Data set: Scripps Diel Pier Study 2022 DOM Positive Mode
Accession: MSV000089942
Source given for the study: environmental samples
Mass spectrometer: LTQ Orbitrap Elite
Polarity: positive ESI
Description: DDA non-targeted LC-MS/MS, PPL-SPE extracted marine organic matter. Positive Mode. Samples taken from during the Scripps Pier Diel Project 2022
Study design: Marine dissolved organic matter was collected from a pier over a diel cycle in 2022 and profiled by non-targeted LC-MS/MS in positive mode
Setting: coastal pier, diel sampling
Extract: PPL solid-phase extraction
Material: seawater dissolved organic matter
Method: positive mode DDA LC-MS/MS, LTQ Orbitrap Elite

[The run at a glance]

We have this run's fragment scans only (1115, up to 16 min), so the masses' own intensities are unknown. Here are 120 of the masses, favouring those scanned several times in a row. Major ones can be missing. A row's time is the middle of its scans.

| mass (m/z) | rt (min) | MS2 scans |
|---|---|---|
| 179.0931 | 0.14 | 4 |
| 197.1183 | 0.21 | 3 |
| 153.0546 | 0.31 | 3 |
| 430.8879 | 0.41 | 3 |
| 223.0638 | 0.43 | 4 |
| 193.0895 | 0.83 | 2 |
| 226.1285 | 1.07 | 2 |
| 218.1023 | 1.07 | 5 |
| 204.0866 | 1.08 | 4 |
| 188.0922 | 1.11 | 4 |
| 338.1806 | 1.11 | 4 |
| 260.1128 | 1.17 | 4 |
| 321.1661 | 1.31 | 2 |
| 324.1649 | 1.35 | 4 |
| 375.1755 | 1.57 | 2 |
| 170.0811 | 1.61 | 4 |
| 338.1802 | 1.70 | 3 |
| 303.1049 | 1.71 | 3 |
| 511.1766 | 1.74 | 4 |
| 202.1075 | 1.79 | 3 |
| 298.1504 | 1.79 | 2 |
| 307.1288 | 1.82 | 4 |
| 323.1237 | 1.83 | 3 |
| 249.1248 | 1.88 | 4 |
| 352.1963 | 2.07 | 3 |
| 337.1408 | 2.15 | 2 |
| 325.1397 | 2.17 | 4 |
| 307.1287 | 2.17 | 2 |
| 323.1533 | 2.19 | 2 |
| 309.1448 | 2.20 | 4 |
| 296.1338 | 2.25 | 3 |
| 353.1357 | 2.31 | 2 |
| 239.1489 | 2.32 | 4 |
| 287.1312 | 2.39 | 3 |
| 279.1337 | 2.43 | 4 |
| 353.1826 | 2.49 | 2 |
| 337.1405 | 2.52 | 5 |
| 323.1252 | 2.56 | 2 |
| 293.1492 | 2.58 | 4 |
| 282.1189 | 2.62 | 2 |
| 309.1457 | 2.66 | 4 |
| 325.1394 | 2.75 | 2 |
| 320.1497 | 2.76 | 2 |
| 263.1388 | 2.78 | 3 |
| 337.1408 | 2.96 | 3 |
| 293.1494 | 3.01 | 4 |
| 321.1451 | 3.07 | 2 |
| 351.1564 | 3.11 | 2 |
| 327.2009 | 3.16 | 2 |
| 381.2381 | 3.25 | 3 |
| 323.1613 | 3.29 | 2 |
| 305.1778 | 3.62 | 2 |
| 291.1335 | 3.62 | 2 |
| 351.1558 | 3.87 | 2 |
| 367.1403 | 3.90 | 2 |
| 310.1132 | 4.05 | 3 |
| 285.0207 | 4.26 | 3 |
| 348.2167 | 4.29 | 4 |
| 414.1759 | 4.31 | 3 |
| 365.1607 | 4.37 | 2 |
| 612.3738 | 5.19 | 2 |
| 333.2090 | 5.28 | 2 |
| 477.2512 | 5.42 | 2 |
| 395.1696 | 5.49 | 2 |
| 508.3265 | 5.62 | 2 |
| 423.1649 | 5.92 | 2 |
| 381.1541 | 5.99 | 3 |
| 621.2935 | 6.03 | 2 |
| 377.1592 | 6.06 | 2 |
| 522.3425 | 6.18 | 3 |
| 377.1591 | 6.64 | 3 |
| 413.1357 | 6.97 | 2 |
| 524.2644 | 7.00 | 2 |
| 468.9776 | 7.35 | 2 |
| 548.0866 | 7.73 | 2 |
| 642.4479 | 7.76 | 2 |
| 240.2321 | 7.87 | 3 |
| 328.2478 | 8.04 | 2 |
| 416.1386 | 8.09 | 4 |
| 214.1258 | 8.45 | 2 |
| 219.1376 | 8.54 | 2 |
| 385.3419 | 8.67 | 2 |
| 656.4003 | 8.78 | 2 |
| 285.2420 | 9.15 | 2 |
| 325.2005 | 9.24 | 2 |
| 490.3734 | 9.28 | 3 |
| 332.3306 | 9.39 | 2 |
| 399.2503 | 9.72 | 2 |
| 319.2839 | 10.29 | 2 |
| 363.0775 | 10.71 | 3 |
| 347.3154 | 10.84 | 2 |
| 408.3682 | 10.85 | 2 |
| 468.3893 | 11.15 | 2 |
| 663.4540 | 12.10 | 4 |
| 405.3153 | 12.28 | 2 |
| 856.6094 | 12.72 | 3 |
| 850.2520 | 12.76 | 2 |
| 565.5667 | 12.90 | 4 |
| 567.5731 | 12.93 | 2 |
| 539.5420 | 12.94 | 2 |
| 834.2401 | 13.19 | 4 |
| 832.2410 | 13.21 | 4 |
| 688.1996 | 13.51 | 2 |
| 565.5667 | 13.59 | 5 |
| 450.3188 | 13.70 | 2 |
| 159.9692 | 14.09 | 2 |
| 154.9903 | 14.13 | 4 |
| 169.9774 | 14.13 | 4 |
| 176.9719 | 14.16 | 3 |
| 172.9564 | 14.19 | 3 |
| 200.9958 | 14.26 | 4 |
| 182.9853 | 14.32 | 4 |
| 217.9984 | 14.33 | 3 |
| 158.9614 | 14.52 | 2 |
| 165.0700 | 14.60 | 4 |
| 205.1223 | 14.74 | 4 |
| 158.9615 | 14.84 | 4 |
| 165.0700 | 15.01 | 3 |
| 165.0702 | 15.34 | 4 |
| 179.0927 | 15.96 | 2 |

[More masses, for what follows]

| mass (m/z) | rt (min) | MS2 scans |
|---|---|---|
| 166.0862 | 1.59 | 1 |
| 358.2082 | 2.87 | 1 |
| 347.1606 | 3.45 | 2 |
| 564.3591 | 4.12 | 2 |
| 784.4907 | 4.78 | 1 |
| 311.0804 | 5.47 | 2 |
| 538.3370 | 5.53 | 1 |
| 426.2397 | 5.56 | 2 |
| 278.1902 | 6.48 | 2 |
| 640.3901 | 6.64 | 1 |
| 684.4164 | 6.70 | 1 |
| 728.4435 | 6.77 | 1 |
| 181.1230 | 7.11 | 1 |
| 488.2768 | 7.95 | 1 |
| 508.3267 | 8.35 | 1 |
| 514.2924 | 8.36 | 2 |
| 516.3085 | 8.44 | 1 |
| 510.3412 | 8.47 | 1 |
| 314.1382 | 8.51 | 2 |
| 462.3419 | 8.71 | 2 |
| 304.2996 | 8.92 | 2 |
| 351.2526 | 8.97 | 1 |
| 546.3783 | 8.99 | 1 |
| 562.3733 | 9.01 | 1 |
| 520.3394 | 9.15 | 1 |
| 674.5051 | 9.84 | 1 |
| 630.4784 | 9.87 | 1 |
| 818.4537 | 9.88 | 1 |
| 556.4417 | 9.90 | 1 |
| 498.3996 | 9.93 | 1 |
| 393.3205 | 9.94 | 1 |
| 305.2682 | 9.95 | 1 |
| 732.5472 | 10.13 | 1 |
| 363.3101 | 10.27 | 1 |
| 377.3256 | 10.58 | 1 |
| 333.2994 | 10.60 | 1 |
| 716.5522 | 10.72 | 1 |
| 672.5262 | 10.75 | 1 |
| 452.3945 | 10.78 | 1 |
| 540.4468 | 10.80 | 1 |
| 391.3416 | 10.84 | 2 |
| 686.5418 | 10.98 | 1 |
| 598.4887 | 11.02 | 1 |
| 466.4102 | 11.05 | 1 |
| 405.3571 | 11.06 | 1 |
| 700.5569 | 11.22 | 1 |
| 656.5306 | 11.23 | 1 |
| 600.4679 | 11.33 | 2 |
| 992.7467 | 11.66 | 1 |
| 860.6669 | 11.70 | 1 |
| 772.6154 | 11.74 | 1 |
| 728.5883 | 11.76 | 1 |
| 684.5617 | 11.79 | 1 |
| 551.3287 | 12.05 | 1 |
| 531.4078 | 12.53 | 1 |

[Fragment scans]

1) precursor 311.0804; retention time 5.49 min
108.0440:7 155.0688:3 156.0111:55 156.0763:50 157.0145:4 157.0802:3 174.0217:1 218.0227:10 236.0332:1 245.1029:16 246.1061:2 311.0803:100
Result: [M+H]+ of Sulfadimethoxine (C12H14N4O4S); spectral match. COc1cc(NS(=O)(=O)c2ccc(N)cc2)nc(OC)n1 Isomers are not excluded. (Benzene and substituted derivatives).
Peak formulas, by exact mass:
- 108.0440: C6H6NO+
- 156.0111: C6H6NO2S+ (piece *S(=O)(=O)c1ccc(N)cc1)
- 156.0763: C6H10N3O2+ (piece *Nc1cc(OC)nc(OC)n1)
- 218.0227: C6H8N3O4S+ (piece *S(=O)(=O)Nc1cc(OC)nc(OC)n1)
- 245.1029: C12H13N4O2+ loss of H2O2S
- 311.0803: C12H15N4O4S+ precursor

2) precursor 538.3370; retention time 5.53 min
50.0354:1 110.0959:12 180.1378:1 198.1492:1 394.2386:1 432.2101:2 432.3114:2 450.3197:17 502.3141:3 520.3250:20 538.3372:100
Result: Tentatively Sabadine, CC(=O)OC1CCC2(C)C(CCC3C2CC2(O)C4CN5CC(C)CCC5C(C)(O)C4(O)C(O)CC32O)C1O (C29H47NO8, [M+H]+). Estimated probability 0.50. Class: Steroids and steroid derivatives.
Peak formulas, by exact mass:
- 110.0959: C7H12N+
- 180.1378: C11H18NO+
- 450.3197: C26H44NO5+ loss of C3H4O3
- 502.3141: C29H44NO6+ loss of 2 H2O
- 520.3250: C29H46NO7+ loss of H2O
- 538.3372: C29H48NO8+ precursor
Candidates for C29H47NO8 [M+H]+, with the chance of each:
- Sabadine, CC(=O)OC1CCC2(C)C(CCC3C2CC2(O)C4CN5CC(C)CCC5C(C)(O)C4(O)C(O)CC32O)C1O, p=50%
- other, p=50%

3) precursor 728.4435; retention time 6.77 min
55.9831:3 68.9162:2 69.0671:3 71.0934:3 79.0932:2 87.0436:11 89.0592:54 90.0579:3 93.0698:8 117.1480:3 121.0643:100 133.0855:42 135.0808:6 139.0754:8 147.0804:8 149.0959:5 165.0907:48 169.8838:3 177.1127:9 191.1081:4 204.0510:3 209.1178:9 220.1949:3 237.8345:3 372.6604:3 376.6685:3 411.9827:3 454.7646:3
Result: Tentatively OCCOCCOCCOCCOCCOCCOCCOCCOCCOCCOCCOCCOCCOCCOc1ccccc1 (C34H62O15, [M+NH4]+). Estimated probability 0.62. Class: Phenol ethers.
Peak formulas, by exact mass:
- 87.0436: C4H7O2+
- 89.0592: C4H9O2+
- 93.0698: C7H9+
- 121.0643: C8H9O+
- 133.0855: C6H13O3+
- 135.0808: C9H11O+
- 139.0754: C8H11O2+
- 147.0804: C10H11O+
- 149.0959: C10H13O+
- 165.0907: C10H13O2+
Candidates for C34H62O15 [M+NH4]+, with the chance of each:
- OCCOCCOCCOCCOCCOCCOCCOCCOCCOCCOCCOCCOCCOCCOc1ccccc1, p=62%
- other, p=38%

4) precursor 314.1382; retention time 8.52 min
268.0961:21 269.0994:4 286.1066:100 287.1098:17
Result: [M+H]+ of C18H19NO4, probably Coumarin 314, CCOC(=O)c1cc2cc3c4c(c2oc1=O)CCCN4CCC3. Estimated probability 0.86. Class: Coumarins and derivatives.
Peak formulas, by exact mass:
- 268.0961: C16H14NO3+ loss of C2H6O
- 286.1066: C16H16NO4+ loss of C2H4
Candidates for C18H19NO4 [M+H]+, with the chance of each:
- Coumarin 314, CCOC(=O)c1cc2cc3c4c(c2oc1=O)CCCN4CCC3, p=86%
- other, p=14%

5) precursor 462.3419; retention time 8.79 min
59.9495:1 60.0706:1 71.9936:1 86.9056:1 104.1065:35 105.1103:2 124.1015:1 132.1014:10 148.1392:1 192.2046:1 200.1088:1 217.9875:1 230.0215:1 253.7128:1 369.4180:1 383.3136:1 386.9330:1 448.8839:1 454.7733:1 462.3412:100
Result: Likely LDGCC 14:0, CCCCCCCCCCCCCC(=O)OCC(O)COC(OCC[N+](C)(C)C)C(=O)[O-] or a close isomer (C24H47NO7, [M+H]+). A better scan would help confirm this. Estimated probability 0.70.
Peak formulas, by exact mass:
- 104.1065: C5H14NO+
- 132.1014: C6H14NO2+
- 462.3412: C24H48NO7+ precursor
Candidates for C24H47NO7 [M+H]+, with the chance of each:
- LDGCC 14:0, CCCCCCCCCCCCCC(=O)OCC(O)COC(OCC[N+](C)(C)C)C(=O)[O-], p=13%
- other, p=87%

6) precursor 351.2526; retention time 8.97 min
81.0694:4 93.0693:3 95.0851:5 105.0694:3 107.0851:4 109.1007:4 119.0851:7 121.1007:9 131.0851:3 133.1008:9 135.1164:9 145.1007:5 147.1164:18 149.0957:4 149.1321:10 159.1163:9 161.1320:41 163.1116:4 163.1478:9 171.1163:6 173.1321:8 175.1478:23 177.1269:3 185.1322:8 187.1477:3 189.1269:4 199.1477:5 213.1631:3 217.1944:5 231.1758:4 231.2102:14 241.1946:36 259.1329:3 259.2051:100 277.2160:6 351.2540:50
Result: Probably MG 18:4, C21H34O4, as [M+H]+. Estimated probability 0.73.
Peak formulas, by exact mass:
- 81.0694: C6H9+
- 95.0851: C7H11+
- 107.0851: C8H11+
- 109.1007: C8H13+
- 119.0851: C9H11+
- 121.1007: C9H13+
- 133.1008: C10H13+
- 135.1164: C10H15+
- 145.1007: C11H13+
- 147.1164: C11H15+
- 149.1321: C11H17+
- 159.1163: C12H15+
- 161.1320: C12H17+
- 163.1478: C12H19+
- 171.1163: C13H15+
- 173.1321: C13H17+
- 175.1478: C13H19+
- 185.1322: C14H17+
- 189.1269: C13H17O+
- 217.1944: C16H25+
- 231.2102: C17H27+
- 241.1946: C18H25+
- 259.2051: C18H27O+ loss of C3H8O3
- 277.2160: C18H29O2+ loss of C3H6O2
- 351.2540: C21H35O4+ precursor

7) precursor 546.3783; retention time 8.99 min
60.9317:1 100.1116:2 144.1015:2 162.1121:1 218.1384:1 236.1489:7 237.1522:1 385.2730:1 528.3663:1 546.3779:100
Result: LDGTS 22:6, C32H51NO6, [M+H]+; lyso-DGTS or lyso-DGTA betaine lipid by its class-specific fragments.
Peak formulas, by exact mass:
- 100.1116: C6H14N+
- 144.1015: C7H14NO2+
- 162.1121: C7H16NO3+
- 218.1384: C10H20NO4+
- 236.1489: C10H22NO5+
- 385.2730: C25H37O3+
- 528.3663: C32H50NO5+ loss of H2O
- 546.3779: C32H52NO6+ precursor

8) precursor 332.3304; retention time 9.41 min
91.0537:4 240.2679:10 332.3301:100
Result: [M]+ of C23H42N: Benzyl-dimethyl-tetradecylammonium, CCCCCCCCCCCCCC[N+](C)(C)Cc1ccccc1, or an isomer much like it. Estimated probability 0.97. Class: Benzene and substituted derivatives.
Peak formulas, by exact mass:
- 91.0537: C7H7+
- 240.2679: C16H34N+ loss of C7H8
- 332.3301: C23H42N+ precursor

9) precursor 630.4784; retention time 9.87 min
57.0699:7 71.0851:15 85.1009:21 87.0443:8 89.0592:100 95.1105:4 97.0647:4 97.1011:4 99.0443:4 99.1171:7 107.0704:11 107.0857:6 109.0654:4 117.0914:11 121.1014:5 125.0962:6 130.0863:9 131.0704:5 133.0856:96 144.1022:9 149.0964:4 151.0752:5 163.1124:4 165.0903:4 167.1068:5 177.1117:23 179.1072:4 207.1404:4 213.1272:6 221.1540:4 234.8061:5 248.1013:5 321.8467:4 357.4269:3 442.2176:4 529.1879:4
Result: Tentatively CCCCCCCCCCCOCCOCCOCCOCCOCCOCCOCCOCCOCCOCCO or a related isomer (C31H64O11, [M+NH4]+). Estimated probability 0.57. Class: Organooxygen compounds.
Peak formulas, by exact mass:
- 57.0699: C4H9+
- 71.0851: C5H11+
- 85.1009: C6H13+
- 87.0443: C4H7O2+
- 89.0592: C4H9O2+
- 99.1171: C7H15+
- 107.0704: C4H11O3+
- 107.0857: C8H11+
- 117.0914: C6H13O2+
- 121.1014: C9H13+
- 125.0962: C8H13O+
- 131.0704: C6H11O3+
- 133.0856: C6H13O3+
- 151.0752: C9H11O2+
- 167.1068: C10H15O2+
- 177.1117: C8H17O4+
- 213.1272: C15H17O+

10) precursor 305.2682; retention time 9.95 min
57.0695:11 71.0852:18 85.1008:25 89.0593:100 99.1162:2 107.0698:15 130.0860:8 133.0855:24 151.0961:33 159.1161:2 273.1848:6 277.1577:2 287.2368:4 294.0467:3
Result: Tentatively 2-[2-(2-undecoxyethoxy)ethoxy]ethanol, CCCCCCCCCCCOCCOCCOCCO or a related isomer (C17H36O4, [M+H]+). Estimated probability 0.70. Class: Organooxygen compounds.
Peak formulas, by exact mass:
- 57.0695: C4H9+
- 71.0852: C5H11+
- 85.1008: C6H13+
- 107.0698: C4H11O3+
- 151.0961: C6H15O4+

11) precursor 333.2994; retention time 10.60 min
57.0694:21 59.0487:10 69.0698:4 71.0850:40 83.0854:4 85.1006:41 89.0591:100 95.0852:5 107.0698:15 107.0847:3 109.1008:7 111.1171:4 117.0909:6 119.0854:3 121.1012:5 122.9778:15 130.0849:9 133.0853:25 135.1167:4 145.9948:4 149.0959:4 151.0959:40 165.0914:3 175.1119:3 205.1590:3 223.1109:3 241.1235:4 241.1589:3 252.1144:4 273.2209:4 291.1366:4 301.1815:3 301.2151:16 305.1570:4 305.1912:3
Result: Tentatively 2-[2-(2-tridecoxyethoxy)ethoxy]ethanol, CCCCCCCCCCCCCOCCOCCOCCO or a related isomer (C19H40O4, [M+H]+). Estimated probability 0.60. Class: Organooxygen compounds.
Peak formulas, by exact mass:
- 57.0694: C4H9+
- 59.0487: C3H7O+
- 71.0850: C5H11+
- 83.0854: C6H11+
- 85.1006: C6H13+
- 95.0852: C7H11+
- 107.0698: C4H11O3+
- 109.1008: C8H13+
- 117.0909: C6H13O2+
- 121.1012: C9H13+
- 151.0959: C6H15O4+

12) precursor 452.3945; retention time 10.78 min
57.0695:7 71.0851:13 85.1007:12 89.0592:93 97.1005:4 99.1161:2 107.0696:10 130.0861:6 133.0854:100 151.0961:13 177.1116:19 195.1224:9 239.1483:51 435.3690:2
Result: Tentatively CCCCCCCCCCCCCCOCCOCCOCCOCCOCCO or a related isomer (C24H50O6, [M+NH4]+). Estimated probability 0.65. Class: Organooxygen compounds.
Peak formulas, by exact mass:
- 57.0695: C4H9+
- 71.0851: C5H11+
- 85.1007: C6H13+
- 107.0696: C4H11O3+
- 151.0961: C6H15O4+
- 195.1224: C8H19O5+
- 239.1483: C10H23O6+

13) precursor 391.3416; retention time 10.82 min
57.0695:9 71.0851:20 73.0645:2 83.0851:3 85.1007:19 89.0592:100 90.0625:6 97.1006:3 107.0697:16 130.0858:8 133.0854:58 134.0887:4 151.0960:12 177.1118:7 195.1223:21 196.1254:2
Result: Tentatively 2-[2-[2-(2-tetradecoxyethoxy)ethoxy]ethoxy]ethanol, CCCCCCCCCCCCCCOCCOCCOCCOCCO or a related isomer (C22H46O5, [M+H]+). Estimated probability 0.64. Class: Organooxygen compounds.
Peak formulas, by exact mass:
- 57.0695: C4H9+
- 71.0851: C5H11+
- 85.1007: C6H13+
- 107.0697: C4H11O3+
- 151.0960: C6H15O4+
- 195.1223: C8H19O5+

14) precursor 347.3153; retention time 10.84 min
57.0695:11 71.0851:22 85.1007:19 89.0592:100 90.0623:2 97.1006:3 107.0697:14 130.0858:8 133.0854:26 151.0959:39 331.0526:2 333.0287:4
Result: Likely 2-[2-(2-tetradecoxyethoxy)ethoxy]ethanol, CCCCCCCCCCCCCCOCCOCCOCCO or a close isomer (C20H42O4, [M+H]+). Estimated probability 0.71. Class: Organooxygen compounds.
Peak formulas, by exact mass:
- 57.0695: C4H9+
- 71.0851: C5H11+
- 85.1007: C6H13+
- 107.0697: C4H11O3+
- 151.0959: C6H15O4+

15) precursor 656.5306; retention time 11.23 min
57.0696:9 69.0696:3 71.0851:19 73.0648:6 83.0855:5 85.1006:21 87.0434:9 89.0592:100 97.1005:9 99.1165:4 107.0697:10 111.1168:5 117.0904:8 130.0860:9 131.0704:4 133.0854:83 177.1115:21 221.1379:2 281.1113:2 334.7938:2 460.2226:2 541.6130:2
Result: Tentatively CCCCCCCCCCCCCCCCOCCOCCOCCOCCOCCOCCOCCOCCOCCO or a related isomer (C34H70O10, [M+NH4]+). Estimated probability 0.69. Class: Organooxygen compounds.
Peak formulas, by exact mass:
- 57.0696: C4H9+
- 71.0851: C5H11+
- 73.0648: C4H9O+
- 83.0855: C6H11+
- 85.1006: C6H13+
- 87.0434: C4H7O2+
- 97.1005: C7H13+
- 99.1165: C7H15+
- 107.0697: C4H11O3+
- 111.1168: C8H15+
- 117.0904: C6H13O2+
- 131.0704: C6H11O3+

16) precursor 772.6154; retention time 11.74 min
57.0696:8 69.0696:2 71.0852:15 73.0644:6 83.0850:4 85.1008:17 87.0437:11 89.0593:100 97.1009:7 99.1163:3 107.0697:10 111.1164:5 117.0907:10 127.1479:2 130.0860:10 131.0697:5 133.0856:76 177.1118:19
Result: Tentatively CCCCCCCCCCCCCCCCCCOCCOCCOCCOCCOCCOCCOCCOCCOCCOCCOCCO or a related isomer (C40H82O12, [M+NH4]+). Estimated probability 0.57. Class: Organooxygen compounds.
Peak formulas, by exact mass:
- 57.0696: C4H9+
- 71.0852: C5H11+
- 73.0644: C4H9O+
- 83.0850: C6H11+
- 85.1008: C6H13+
- 87.0437: C4H7O2+
- 89.0593: C4H9O2+
- 97.1009: C7H13+
- 107.0697: C4H11O3+
- 111.1164: C8H15+
- 117.0907: C6H13O2+
- 131.0697: C6H11O3+
- 133.0856: C6H13O3+
- 177.1118: C8H17O4+

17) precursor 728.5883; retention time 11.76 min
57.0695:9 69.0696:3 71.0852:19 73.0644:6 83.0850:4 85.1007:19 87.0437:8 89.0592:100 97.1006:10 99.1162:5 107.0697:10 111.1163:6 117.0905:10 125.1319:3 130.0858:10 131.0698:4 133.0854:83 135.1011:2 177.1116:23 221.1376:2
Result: Tentatively CCCCCCCCCCCCCCCCCCOCCOCCOCCOCCOCCOCCOCCOCCOCCOCCO or a related isomer (C38H78O11, [M+NH4]+). Estimated probability 0.68. Class: Organooxygen compounds.
Peak formulas, by exact mass:
- 57.0695: C4H9+
- 71.0852: C5H11+
- 73.0644: C4H9O+
- 83.0850: C6H11+
- 85.1007: C6H13+
- 87.0437: C4H7O2+
- 97.1006: C7H13+
- 99.1162: C7H15+
- 107.0697: C4H11O3+
- 111.1163: C8H15+
- 117.0905: C6H13O2+
- 131.0698: C6H11O3+

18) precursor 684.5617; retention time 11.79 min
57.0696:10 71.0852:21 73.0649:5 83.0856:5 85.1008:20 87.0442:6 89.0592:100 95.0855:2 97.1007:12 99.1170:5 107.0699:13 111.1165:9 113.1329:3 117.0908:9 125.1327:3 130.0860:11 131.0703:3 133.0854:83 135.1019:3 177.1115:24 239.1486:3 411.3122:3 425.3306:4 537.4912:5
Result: Tentatively CCCCCCCCCCCCCCCCCCOCCOCCOCCOCCOCCOCCOCCOCCOCCO or a related isomer (C36H74O10, [M+NH4]+). Estimated probability 0.54. Class: Organooxygen compounds.
Peak formulas, by exact mass:
- 57.0696: C4H9+
- 71.0852: C5H11+
- 73.0649: C4H9O+
- 83.0856: C6H11+
- 85.1008: C6H13+
- 87.0442: C4H7O2+
- 97.1007: C7H13+
- 99.1170: C7H15+
- 107.0699: C4H11O3+
- 111.1165: C8H15+
- 117.0908: C6H13O2+

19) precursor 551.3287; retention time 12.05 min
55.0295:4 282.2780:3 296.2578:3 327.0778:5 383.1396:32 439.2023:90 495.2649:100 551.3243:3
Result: Tentatively bis(2,4-ditert-butylphenyl) phenyl phosphate, CC(C)(C)c1ccc(OP(=O)(Oc2ccccc2)Oc2ccc(C(C)(C)C)cc2C(C)(C)C)c(C(C)(C)C)c1 (C34H47O4P, [M+H]+). Estimated probability 0.55. Class: Organic phosphoric acids and derivatives.
Peak formulas, by exact mass:
- 327.0778: C18H16O4P+
- 383.1396: C22H24O4P+
- 439.2023: C26H32O4P+
- 495.2649: C30H40O4P+ loss of C4H8
- 551.3243: C34H48O4P+ precursor
Candidates for C34H47O4P [M+H]+, with the chance of each:
- bis(2,4-ditert-butylphenyl) phenyl phosphate, CC(C)(C)c1ccc(OP(=O)(Oc2ccccc2)Oc2ccc(C(C)(C)C)cc2C(C)(C)C)c(C(C)(C)C)c1, p=55%
- other, p=45%

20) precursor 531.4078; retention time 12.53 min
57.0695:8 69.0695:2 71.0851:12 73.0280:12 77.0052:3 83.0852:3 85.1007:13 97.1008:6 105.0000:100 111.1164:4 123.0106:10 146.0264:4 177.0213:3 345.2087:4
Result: Level 3: C30H58O5S | [M+H]+ | CCCCCCCCCCCCOC(=O)CCSCCC(=O)OCCCCCCC(O)CCCCC or isomer Chain, branch and double-bond positions are not determined. (Carboxylic acids and derivatives).
Peak formulas, by exact mass:
- 71.0851: C5H11+
- 73.0280: C3H5O2+
- 77.0052: C2H5OS+
- 83.0852: C6H11+
- 85.1007: C6H13+
- 97.1008: C7H13+
- 105.0000: C3H5O2S+
- 111.1164: C8H15+
- 123.0106: C3H7O3S+
- 177.0213: C6H9O4S+
- 345.2087: C18H33O4S+

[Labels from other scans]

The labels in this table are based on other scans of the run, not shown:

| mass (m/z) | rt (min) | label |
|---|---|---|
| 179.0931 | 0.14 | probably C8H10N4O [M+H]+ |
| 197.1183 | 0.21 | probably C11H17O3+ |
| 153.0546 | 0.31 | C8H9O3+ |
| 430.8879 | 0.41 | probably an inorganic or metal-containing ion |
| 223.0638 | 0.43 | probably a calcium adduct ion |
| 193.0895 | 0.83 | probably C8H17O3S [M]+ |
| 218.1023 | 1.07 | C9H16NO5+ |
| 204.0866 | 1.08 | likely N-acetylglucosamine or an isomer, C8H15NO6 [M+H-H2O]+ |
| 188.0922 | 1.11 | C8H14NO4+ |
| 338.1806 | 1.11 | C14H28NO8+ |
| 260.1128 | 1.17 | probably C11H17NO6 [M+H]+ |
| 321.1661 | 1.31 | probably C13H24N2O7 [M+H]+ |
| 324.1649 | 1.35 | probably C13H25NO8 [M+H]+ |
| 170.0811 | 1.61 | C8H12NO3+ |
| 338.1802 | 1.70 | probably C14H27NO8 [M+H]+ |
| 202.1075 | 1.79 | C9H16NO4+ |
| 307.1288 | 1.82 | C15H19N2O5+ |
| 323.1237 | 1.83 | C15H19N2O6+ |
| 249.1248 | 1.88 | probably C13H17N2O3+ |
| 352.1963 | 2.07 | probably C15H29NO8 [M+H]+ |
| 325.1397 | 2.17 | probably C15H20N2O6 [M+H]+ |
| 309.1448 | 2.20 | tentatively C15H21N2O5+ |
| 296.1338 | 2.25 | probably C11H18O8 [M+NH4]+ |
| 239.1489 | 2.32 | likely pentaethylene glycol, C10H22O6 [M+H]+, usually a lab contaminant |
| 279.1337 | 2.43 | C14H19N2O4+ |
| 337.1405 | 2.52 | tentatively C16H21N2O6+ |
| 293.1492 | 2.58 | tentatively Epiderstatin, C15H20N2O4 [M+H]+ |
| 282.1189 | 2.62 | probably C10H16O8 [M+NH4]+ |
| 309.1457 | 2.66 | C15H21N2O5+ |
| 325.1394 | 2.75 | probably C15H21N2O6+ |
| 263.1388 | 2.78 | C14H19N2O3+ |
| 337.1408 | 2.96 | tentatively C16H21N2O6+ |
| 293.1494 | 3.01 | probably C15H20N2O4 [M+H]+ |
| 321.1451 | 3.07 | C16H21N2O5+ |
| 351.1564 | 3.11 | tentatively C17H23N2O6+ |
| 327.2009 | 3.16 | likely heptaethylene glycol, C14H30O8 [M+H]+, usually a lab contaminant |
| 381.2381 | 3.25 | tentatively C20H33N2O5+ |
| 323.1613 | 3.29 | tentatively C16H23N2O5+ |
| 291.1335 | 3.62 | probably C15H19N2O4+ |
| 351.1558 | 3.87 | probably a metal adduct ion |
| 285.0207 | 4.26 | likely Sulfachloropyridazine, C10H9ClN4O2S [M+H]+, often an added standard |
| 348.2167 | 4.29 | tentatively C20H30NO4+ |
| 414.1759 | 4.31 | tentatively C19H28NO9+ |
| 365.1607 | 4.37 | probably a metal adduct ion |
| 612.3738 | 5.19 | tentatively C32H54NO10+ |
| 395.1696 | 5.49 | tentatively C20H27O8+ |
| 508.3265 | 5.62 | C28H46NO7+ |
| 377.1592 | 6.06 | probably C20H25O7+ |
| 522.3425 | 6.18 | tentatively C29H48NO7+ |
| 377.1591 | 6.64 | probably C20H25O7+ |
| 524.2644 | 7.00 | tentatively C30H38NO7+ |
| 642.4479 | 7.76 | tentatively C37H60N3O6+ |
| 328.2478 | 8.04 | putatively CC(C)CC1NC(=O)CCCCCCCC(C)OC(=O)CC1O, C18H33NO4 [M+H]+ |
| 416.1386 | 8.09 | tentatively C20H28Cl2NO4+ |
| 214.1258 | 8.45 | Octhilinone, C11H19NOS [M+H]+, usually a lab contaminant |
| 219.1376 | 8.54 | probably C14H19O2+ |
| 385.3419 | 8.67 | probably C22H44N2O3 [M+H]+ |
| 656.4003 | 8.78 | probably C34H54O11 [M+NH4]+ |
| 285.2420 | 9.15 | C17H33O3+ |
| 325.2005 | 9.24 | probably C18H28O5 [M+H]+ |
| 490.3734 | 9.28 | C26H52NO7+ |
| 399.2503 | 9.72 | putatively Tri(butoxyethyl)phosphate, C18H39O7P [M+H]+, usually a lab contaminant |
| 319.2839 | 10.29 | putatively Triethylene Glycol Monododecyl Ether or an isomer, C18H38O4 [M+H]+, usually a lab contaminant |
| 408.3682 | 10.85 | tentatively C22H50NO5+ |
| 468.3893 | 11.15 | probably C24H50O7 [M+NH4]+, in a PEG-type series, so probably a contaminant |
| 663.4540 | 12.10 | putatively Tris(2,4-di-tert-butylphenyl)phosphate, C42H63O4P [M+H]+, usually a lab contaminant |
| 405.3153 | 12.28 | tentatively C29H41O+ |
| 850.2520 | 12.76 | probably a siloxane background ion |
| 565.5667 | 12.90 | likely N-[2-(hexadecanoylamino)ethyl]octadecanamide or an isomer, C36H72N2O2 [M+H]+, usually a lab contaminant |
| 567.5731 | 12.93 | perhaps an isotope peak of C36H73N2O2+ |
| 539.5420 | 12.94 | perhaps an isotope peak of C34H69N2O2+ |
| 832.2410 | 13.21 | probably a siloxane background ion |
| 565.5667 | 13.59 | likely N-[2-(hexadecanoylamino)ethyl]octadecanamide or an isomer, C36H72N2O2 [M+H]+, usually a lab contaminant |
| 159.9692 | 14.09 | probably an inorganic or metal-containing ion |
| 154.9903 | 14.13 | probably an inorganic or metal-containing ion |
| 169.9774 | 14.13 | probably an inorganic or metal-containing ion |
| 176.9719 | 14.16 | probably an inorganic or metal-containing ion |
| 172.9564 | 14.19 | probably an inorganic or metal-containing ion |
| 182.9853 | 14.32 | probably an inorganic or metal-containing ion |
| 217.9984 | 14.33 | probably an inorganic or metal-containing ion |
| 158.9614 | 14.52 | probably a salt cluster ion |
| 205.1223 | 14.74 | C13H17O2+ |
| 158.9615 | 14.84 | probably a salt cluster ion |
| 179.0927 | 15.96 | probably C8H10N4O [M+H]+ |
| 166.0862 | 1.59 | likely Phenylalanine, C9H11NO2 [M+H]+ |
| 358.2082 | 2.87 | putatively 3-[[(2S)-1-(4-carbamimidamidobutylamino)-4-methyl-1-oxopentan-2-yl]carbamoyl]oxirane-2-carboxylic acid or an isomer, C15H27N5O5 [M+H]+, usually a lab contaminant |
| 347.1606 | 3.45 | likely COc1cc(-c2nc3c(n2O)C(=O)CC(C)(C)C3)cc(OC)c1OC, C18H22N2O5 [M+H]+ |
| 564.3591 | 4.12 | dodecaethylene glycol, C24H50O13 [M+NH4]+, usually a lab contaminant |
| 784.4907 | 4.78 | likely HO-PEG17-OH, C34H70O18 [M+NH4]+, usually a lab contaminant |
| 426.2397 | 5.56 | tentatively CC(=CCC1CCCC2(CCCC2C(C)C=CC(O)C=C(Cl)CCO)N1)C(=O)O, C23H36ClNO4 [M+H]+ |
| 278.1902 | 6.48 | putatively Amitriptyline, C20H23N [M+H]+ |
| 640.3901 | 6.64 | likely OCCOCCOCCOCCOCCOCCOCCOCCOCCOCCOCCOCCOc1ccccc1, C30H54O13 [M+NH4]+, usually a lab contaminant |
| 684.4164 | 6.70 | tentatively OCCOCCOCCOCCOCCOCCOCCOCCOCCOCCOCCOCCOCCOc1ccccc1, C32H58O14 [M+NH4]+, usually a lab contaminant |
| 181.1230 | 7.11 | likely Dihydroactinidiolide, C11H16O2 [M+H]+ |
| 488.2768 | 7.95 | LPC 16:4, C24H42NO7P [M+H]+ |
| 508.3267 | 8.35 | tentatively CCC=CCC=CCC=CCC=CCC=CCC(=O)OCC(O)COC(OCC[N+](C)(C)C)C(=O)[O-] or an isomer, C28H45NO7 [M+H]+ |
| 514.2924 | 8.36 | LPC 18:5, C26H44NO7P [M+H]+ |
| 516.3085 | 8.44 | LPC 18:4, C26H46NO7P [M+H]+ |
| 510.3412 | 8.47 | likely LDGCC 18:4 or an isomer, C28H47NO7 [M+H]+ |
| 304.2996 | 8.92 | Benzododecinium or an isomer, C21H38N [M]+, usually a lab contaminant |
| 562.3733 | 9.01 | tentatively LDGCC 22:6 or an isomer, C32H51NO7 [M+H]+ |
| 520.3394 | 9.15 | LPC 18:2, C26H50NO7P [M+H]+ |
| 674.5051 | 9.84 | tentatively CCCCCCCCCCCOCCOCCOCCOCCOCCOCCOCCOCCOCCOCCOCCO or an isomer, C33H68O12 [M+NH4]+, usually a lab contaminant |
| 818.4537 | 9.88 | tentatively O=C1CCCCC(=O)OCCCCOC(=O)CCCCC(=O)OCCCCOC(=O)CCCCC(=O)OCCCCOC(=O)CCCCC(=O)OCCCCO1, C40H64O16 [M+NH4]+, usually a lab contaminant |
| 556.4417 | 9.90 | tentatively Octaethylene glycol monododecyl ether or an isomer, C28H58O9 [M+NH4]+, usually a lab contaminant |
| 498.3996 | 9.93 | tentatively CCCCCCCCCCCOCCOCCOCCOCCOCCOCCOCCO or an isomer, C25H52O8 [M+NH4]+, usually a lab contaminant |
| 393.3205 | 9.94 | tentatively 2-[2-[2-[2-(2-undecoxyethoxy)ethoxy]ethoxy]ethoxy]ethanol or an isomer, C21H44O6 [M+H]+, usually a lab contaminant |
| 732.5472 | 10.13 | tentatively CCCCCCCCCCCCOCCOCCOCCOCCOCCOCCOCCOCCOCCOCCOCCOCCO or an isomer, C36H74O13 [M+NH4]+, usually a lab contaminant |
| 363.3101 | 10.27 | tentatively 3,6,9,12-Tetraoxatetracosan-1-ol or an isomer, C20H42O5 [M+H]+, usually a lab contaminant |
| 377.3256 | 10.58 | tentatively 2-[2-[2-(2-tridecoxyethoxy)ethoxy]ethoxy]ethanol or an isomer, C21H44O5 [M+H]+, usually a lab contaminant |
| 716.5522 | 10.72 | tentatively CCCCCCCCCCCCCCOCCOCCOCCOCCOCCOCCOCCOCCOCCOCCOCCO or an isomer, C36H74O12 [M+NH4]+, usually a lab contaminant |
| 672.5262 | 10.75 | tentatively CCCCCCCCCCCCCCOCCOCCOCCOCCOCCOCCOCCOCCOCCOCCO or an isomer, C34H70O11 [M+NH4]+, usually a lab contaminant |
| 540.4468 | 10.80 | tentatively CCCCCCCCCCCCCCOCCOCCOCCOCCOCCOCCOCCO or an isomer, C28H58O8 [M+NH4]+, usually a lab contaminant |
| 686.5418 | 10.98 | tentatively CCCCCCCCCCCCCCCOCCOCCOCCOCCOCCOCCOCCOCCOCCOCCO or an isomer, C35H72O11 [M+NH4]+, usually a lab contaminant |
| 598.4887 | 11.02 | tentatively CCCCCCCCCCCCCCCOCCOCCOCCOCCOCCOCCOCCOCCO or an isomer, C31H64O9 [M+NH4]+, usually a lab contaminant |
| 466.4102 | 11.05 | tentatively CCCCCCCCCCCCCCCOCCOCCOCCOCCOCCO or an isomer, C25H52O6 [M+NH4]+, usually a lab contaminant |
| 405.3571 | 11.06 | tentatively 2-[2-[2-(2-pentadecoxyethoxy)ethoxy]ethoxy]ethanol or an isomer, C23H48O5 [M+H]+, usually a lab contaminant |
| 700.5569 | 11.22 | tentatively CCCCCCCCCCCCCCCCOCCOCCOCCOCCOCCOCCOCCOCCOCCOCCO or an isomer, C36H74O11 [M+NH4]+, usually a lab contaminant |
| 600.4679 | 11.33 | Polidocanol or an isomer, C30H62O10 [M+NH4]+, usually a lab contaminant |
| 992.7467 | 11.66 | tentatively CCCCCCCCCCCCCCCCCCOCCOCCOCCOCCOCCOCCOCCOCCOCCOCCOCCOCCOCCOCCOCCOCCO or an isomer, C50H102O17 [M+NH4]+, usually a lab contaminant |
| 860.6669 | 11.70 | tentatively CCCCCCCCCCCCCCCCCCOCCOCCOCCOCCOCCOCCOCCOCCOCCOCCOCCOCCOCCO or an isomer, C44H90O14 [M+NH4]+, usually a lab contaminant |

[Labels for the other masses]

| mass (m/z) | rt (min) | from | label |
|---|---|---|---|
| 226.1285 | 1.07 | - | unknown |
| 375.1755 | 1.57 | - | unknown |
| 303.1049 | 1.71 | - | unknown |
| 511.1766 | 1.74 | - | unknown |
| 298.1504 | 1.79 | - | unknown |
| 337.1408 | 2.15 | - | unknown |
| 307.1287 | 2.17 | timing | probably [M+H-H2O]+ of the molecule that gives 325.1397 (C15H20N2O6) |
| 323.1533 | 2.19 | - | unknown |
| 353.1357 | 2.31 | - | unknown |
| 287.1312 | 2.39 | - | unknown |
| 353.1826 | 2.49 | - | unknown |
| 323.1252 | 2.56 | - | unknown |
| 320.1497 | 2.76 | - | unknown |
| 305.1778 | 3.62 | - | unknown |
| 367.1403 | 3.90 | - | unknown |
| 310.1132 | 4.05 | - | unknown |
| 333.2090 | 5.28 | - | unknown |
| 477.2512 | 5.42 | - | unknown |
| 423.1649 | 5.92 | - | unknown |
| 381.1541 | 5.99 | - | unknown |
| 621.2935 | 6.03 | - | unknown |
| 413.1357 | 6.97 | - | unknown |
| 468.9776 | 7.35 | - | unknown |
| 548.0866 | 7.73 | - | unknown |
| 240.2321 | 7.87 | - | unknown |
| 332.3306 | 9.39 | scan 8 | Benzyl-dimethyl-tetradecylammonium or an isomer, C23H42N [M]+, usually a lab contaminant |
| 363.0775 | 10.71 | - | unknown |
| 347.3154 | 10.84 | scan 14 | likely 2-[2-(2-tetradecoxyethoxy)ethoxy]ethanol or an isomer, C20H42O4 [M+H]+, usually a lab contaminant |
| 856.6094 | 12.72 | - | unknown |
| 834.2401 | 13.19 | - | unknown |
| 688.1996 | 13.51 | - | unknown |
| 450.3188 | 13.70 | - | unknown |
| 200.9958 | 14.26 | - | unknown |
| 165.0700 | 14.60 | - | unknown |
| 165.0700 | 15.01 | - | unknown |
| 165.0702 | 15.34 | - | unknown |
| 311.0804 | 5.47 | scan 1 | putatively Sulfadimethoxine, C12H14N4O4S [M+H]+, often an added standard |
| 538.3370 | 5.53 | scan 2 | tentatively Sabadine, C29H47NO8 [M+H]+ |
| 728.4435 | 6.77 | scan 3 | tentatively OCCOCCOCCOCCOCCOCCOCCOCCOCCOCCOCCOCCOCCOCCOc1ccccc1, C34H62O15 [M+NH4]+, usually a lab contaminant |
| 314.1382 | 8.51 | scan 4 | likely Coumarin 314, C18H19NO4 [M+H]+, usually a lab contaminant |
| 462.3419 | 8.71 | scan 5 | likely LDGCC 14:0 or an isomer, C24H47NO7 [M+H]+ |
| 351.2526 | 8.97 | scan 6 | likely MG 18:4, C21H34O4 [M+H]+ |
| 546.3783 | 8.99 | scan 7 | LDGTS 22:6, C32H51NO6 [M+H]+ |
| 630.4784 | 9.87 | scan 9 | tentatively CCCCCCCCCCCOCCOCCOCCOCCOCCOCCOCCOCCOCCOCCO or an isomer, C31H64O11 [M+NH4]+, usually a lab contaminant |
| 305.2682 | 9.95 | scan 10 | tentatively 2-[2-(2-undecoxyethoxy)ethoxy]ethanol or an isomer, C17H36O4 [M+H]+, usually a lab contaminant |
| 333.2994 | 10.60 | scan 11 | tentatively 2-[2-(2-tridecoxyethoxy)ethoxy]ethanol or an isomer, C19H40O4 [M+H]+, usually a lab contaminant |
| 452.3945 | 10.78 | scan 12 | tentatively CCCCCCCCCCCCCCOCCOCCOCCOCCOCCO or an isomer, C24H50O6 [M+NH4]+, usually a lab contaminant |
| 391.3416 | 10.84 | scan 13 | tentatively 2-[2-[2-(2-tetradecoxyethoxy)ethoxy]ethoxy]ethanol or an isomer, C22H46O5 [M+H]+, usually a lab contaminant |
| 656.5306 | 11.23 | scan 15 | tentatively CCCCCCCCCCCCCCCCOCCOCCOCCOCCOCCOCCOCCOCCOCCO or an isomer, C34H70O10 [M+NH4]+, usually a lab contaminant |
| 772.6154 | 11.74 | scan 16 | tentatively CCCCCCCCCCCCCCCCCCOCCOCCOCCOCCOCCOCCOCCOCCOCCOCCOCCO or an isomer, C40H82O12 [M+NH4]+, usually a lab contaminant |
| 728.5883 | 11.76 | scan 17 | tentatively CCCCCCCCCCCCCCCCCCOCCOCCOCCOCCOCCOCCOCCOCCOCCOCCO or an isomer, C38H78O11 [M+NH4]+, usually a lab contaminant |
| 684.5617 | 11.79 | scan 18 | tentatively CCCCCCCCCCCCCCCCCCOCCOCCOCCOCCOCCOCCOCCOCCOCCO or an isomer, C36H74O10 [M+NH4]+, usually a lab contaminant |
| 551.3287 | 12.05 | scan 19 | tentatively bis(2,4-ditert-butylphenyl) phenyl phosphate, C34H47O4P [M+H]+, usually a lab contaminant |
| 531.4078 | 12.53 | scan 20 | tentatively CCCCCCCCCCCCOC(=O)CCSCCC(=O)OCCCCCCC(O)CCCCC or an isomer, C30H58O5S [M+H]+, usually a lab contaminant |

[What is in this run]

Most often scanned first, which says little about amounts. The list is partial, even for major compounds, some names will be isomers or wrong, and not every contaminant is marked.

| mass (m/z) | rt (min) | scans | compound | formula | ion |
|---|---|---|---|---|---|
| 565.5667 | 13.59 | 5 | likely N-[2-(hexadecanoylamino)ethyl]octadecanamide or an isomer, usually a lab contaminant | C36H72N2O2 | [M+H]+ |
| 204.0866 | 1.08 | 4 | likely N-acetylglucosamine or an isomer | C8H15NO6 | [M+H-H2O]+ |
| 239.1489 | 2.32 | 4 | likely pentaethylene glycol, usually a lab contaminant | C10H22O6 | [M+H]+ |
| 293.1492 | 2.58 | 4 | tentatively Epiderstatin | C15H20N2O4 | [M+H]+ |
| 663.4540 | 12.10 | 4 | putatively Tris(2,4-di-tert-butylphenyl)phosphate, usually a lab contaminant | C42H63O4P | [M+H]+ |
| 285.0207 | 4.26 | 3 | likely Sulfachloropyridazine, often an added standard | C10H9ClN4O2S | [M+H]+ |
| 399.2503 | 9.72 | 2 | putatively Tri(butoxyethyl)phosphate, usually a lab contaminant | C18H39O7P | [M+H]+ |
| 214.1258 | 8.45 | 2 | Octhilinone, usually a lab contaminant | C11H19NOS | [M+H]+ |
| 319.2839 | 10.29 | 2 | putatively Triethylene Glycol Monododecyl Ether or an isomer, usually a lab contaminant | C18H38O4 | [M+H]+ |
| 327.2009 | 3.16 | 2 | likely heptaethylene glycol, usually a lab contaminant | C14H30O8 | [M+H]+ |
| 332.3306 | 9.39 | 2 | Benzyl-dimethyl-tetradecylammonium or an isomer, usually a lab contaminant | C23H42N | [M]+ |
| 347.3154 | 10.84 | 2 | likely 2-[2-(2-tetradecoxyethoxy)ethoxy]ethanol or an isomer, usually a lab contaminant | C20H42O4 | [M+H]+ |
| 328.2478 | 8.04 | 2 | putatively CC(C)CC1NC(=O)CCCCCCCC(C)OC(=O)CC1O | C18H33NO4 | [M+H]+ |
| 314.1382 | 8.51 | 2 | likely Coumarin 314, usually a lab contaminant | C18H19NO4 | [M+H]+ |
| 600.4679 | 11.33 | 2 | Polidocanol or an isomer, usually a lab contaminant | C30H62O10 | [M+NH4]+ |
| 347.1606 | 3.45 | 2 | likely COc1cc(-c2nc3c(n2O)C(=O)CC(C)(C)C3)cc(OC)c1OC | C18H22N2O5 | [M+H]+ |
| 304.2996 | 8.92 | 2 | Benzododecinium or an isomer, usually a lab contaminant | C21H38N | [M]+ |
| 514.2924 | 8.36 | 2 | LPC 18:5 | C26H44NO7P | [M+H]+ |
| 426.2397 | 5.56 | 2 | tentatively CC(=CCC1CCCC2(CCCC2C(C)C=CC(O)C=C(Cl)CCO)N1)C(=O)O | C23H36ClNO4 | [M+H]+ |
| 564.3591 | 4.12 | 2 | dodecaethylene glycol, usually a lab contaminant | C24H50O13 | [M+NH4]+ |
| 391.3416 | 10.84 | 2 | tentatively 2-[2-[2-(2-tetradecoxyethoxy)ethoxy]ethoxy]ethanol or an isomer, usually a lab contaminant | C22H46O5 | [M+H]+ |
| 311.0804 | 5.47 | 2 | putatively Sulfadimethoxine, often an added standard | C12H14N4O4S | [M+H]+ |
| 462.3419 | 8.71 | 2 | likely LDGCC 14:0 or an isomer | C24H47NO7 | [M+H]+ |
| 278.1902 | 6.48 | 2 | putatively Amitriptyline | C20H23N | [M+H]+ |
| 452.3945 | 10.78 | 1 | tentatively CCCCCCCCCCCCCCOCCOCCOCCOCCOCCO or an isomer, usually a lab contaminant | C24H50O6 | [M+NH4]+ |
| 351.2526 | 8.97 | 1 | likely MG 18:4 | C21H34O4 | [M+H]+ |
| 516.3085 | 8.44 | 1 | LPC 18:4 | C26H46NO7P | [M+H]+ |
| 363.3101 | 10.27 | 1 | tentatively 3,6,9,12-Tetraoxatetracosan-1-ol or an isomer, usually a lab contaminant | C20H42O5 | [M+H]+ |
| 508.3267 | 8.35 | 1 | tentatively CCC=CCC=CCC=CCC=CCC=CCC(=O)OCC(O)COC(OCC[N+](C)(C)C)C(=O)[O-] or an isomer | C28H45NO7 | [M+H]+ |
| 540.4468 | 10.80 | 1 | tentatively CCCCCCCCCCCCCCOCCOCCOCCOCCOCCOCCOCCO or an isomer, usually a lab contaminant | C28H58O8 | [M+NH4]+ |
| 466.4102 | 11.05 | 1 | tentatively CCCCCCCCCCCCCCCOCCOCCOCCOCCOCCO or an isomer, usually a lab contaminant | C25H52O6 | [M+NH4]+ |
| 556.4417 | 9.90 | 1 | tentatively Octaethylene glycol monododecyl ether or an isomer, usually a lab contaminant | C28H58O9 | [M+NH4]+ |
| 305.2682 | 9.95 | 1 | tentatively 2-[2-(2-undecoxyethoxy)ethoxy]ethanol or an isomer, usually a lab contaminant | C17H36O4 | [M+H]+ |
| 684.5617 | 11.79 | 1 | tentatively CCCCCCCCCCCCCCCCCCOCCOCCOCCOCCOCCOCCOCCOCCOCCO or an isomer, usually a lab contaminant | C36H74O10 | [M+NH4]+ |
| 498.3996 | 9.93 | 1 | tentatively CCCCCCCCCCCOCCOCCOCCOCCOCCOCCOCCO or an isomer, usually a lab contaminant | C25H52O8 | [M+NH4]+ |
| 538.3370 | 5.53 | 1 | tentatively Sabadine | C29H47NO8 | [M+H]+ |
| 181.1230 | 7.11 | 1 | likely Dihydroactinidiolide | C11H16O2 | [M+H]+ |
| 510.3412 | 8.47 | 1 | likely LDGCC 18:4 or an isomer | C28H47NO7 | [M+H]+ |
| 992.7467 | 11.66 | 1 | tentatively CCCCCCCCCCCCCCCCCCOCCOCCOCCOCCOCCOCCOCCOCCOCCOCCOCCOCCOCCOCCOCCOCCO or an isomer, usually a lab contaminant | C50H102O17 | [M+NH4]+ |
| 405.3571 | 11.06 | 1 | tentatively 2-[2-[2-(2-pentadecoxyethoxy)ethoxy]ethoxy]ethanol or an isomer, usually a lab contaminant | C23H48O5 | [M+H]+ |
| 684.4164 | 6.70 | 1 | tentatively OCCOCCOCCOCCOCCOCCOCCOCCOCCOCCOCCOCCOCCOc1ccccc1, usually a lab contaminant | C32H58O14 | [M+NH4]+ |
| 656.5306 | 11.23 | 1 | tentatively CCCCCCCCCCCCCCCCOCCOCCOCCOCCOCCOCCOCCOCCOCCO or an isomer, usually a lab contaminant | C34H70O10 | [M+NH4]+ |
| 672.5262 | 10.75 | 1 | tentatively CCCCCCCCCCCCCCOCCOCCOCCOCCOCCOCCOCCOCCOCCOCCO or an isomer, usually a lab contaminant | C34H70O11 | [M+NH4]+ |
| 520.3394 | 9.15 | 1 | LPC 18:2 | C26H50NO7P | [M+H]+ |
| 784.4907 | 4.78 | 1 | likely HO-PEG17-OH, usually a lab contaminant | C34H70O18 | [M+NH4]+ |
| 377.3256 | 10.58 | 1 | tentatively 2-[2-[2-(2-tridecoxyethoxy)ethoxy]ethoxy]ethanol or an isomer, usually a lab contaminant | C21H44O5 | [M+H]+ |
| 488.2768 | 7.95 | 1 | LPC 16:4 | C24H42NO7P | [M+H]+ |
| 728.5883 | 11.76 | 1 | tentatively CCCCCCCCCCCCCCCCCCOCCOCCOCCOCCOCCOCCOCCOCCOCCOCCO or an isomer, usually a lab contaminant | C38H78O11 | [M+NH4]+ |
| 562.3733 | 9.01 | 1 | tentatively LDGCC 22:6 or an isomer | C32H51NO7 | [M+H]+ |
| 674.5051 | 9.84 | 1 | tentatively CCCCCCCCCCCOCCOCCOCCOCCOCCOCCOCCOCCOCCOCCOCCO or an isomer, usually a lab contaminant | C33H68O12 | [M+NH4]+ |
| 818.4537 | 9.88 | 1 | tentatively O=C1CCCCC(=O)OCCCCOC(=O)CCCCC(=O)OCCCCOC(=O)CCCCC(=O)OCCCCOC(=O)CCCCC(=O)OCCCCO1, usually a lab contaminant | C40H64O16 | [M+NH4]+ |
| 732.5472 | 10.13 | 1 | tentatively CCCCCCCCCCCCOCCOCCOCCOCCOCCOCCOCCOCCOCCOCCOCCOCCO or an isomer, usually a lab contaminant | C36H74O13 | [M+NH4]+ |
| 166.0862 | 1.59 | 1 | likely Phenylalanine | C9H11NO2 | [M+H]+ |
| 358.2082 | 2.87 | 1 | putatively 3-[[(2S)-1-(4-carbamimidamidobutylamino)-4-methyl-1-oxopentan-2-yl]carbamoyl]oxirane-2-carboxylic acid or an isomer, usually a lab contaminant | C15H27N5O5 | [M+H]+ |
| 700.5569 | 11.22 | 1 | tentatively CCCCCCCCCCCCCCCCOCCOCCOCCOCCOCCOCCOCCOCCOCCOCCO or an isomer, usually a lab contaminant | C36H74O11 | [M+NH4]+ |
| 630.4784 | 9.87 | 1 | tentatively CCCCCCCCCCCOCCOCCOCCOCCOCCOCCOCCOCCOCCOCCO or an isomer, usually a lab contaminant | C31H64O11 | [M+NH4]+ |
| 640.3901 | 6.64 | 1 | likely OCCOCCOCCOCCOCCOCCOCCOCCOCCOCCOCCOCCOc1ccccc1, usually a lab contaminant | C30H54O13 | [M+NH4]+ |
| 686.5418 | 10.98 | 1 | tentatively CCCCCCCCCCCCCCCOCCOCCOCCOCCOCCOCCOCCOCCOCCOCCO or an isomer, usually a lab contaminant | C35H72O11 | [M+NH4]+ |
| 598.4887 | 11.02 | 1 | tentatively CCCCCCCCCCCCCCCOCCOCCOCCOCCOCCOCCOCCOCCO or an isomer, usually a lab contaminant | C31H64O9 | [M+NH4]+ |
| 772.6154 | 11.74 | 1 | tentatively CCCCCCCCCCCCCCCCCCOCCOCCOCCOCCOCCOCCOCCOCCOCCOCCOCCO or an isomer, usually a lab contaminant | C40H82O12 | [M+NH4]+ |
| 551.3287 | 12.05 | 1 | tentatively bis(2,4-ditert-butylphenyl) phenyl phosphate, usually a lab contaminant | C34H47O4P | [M+H]+ |
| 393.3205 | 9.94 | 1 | tentatively 2-[2-[2-[2-(2-undecoxyethoxy)ethoxy]ethoxy]ethoxy]ethanol or an isomer, usually a lab contaminant | C21H44O6 | [M+H]+ |
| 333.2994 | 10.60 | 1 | tentatively 2-[2-(2-tridecoxyethoxy)ethoxy]ethanol or an isomer, usually a lab contaminant | C19H40O4 | [M+H]+ |
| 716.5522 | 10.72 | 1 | tentatively CCCCCCCCCCCCCCOCCOCCOCCOCCOCCOCCOCCOCCOCCOCCOCCO or an isomer, usually a lab contaminant | C36H74O12 | [M+NH4]+ |
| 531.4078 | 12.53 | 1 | tentatively CCCCCCCCCCCCOC(=O)CCSCCC(=O)OCCCCCCC(O)CCCCC or an isomer, usually a lab contaminant | C30H58O5S | [M+H]+ |
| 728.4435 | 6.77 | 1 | tentatively OCCOCCOCCOCCOCCOCCOCCOCCOCCOCCOCCOCCOCCOCCOc1ccccc1, usually a lab contaminant | C34H62O15 | [M+NH4]+ |
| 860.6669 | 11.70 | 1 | tentatively CCCCCCCCCCCCCCCCCCOCCOCCOCCOCCOCCOCCOCCOCCOCCOCCOCCOCCOCCO or an isomer, usually a lab contaminant | C44H90O14 | [M+NH4]+ |
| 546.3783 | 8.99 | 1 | LDGTS 22:6 | C32H51NO6 | [M+H]+ |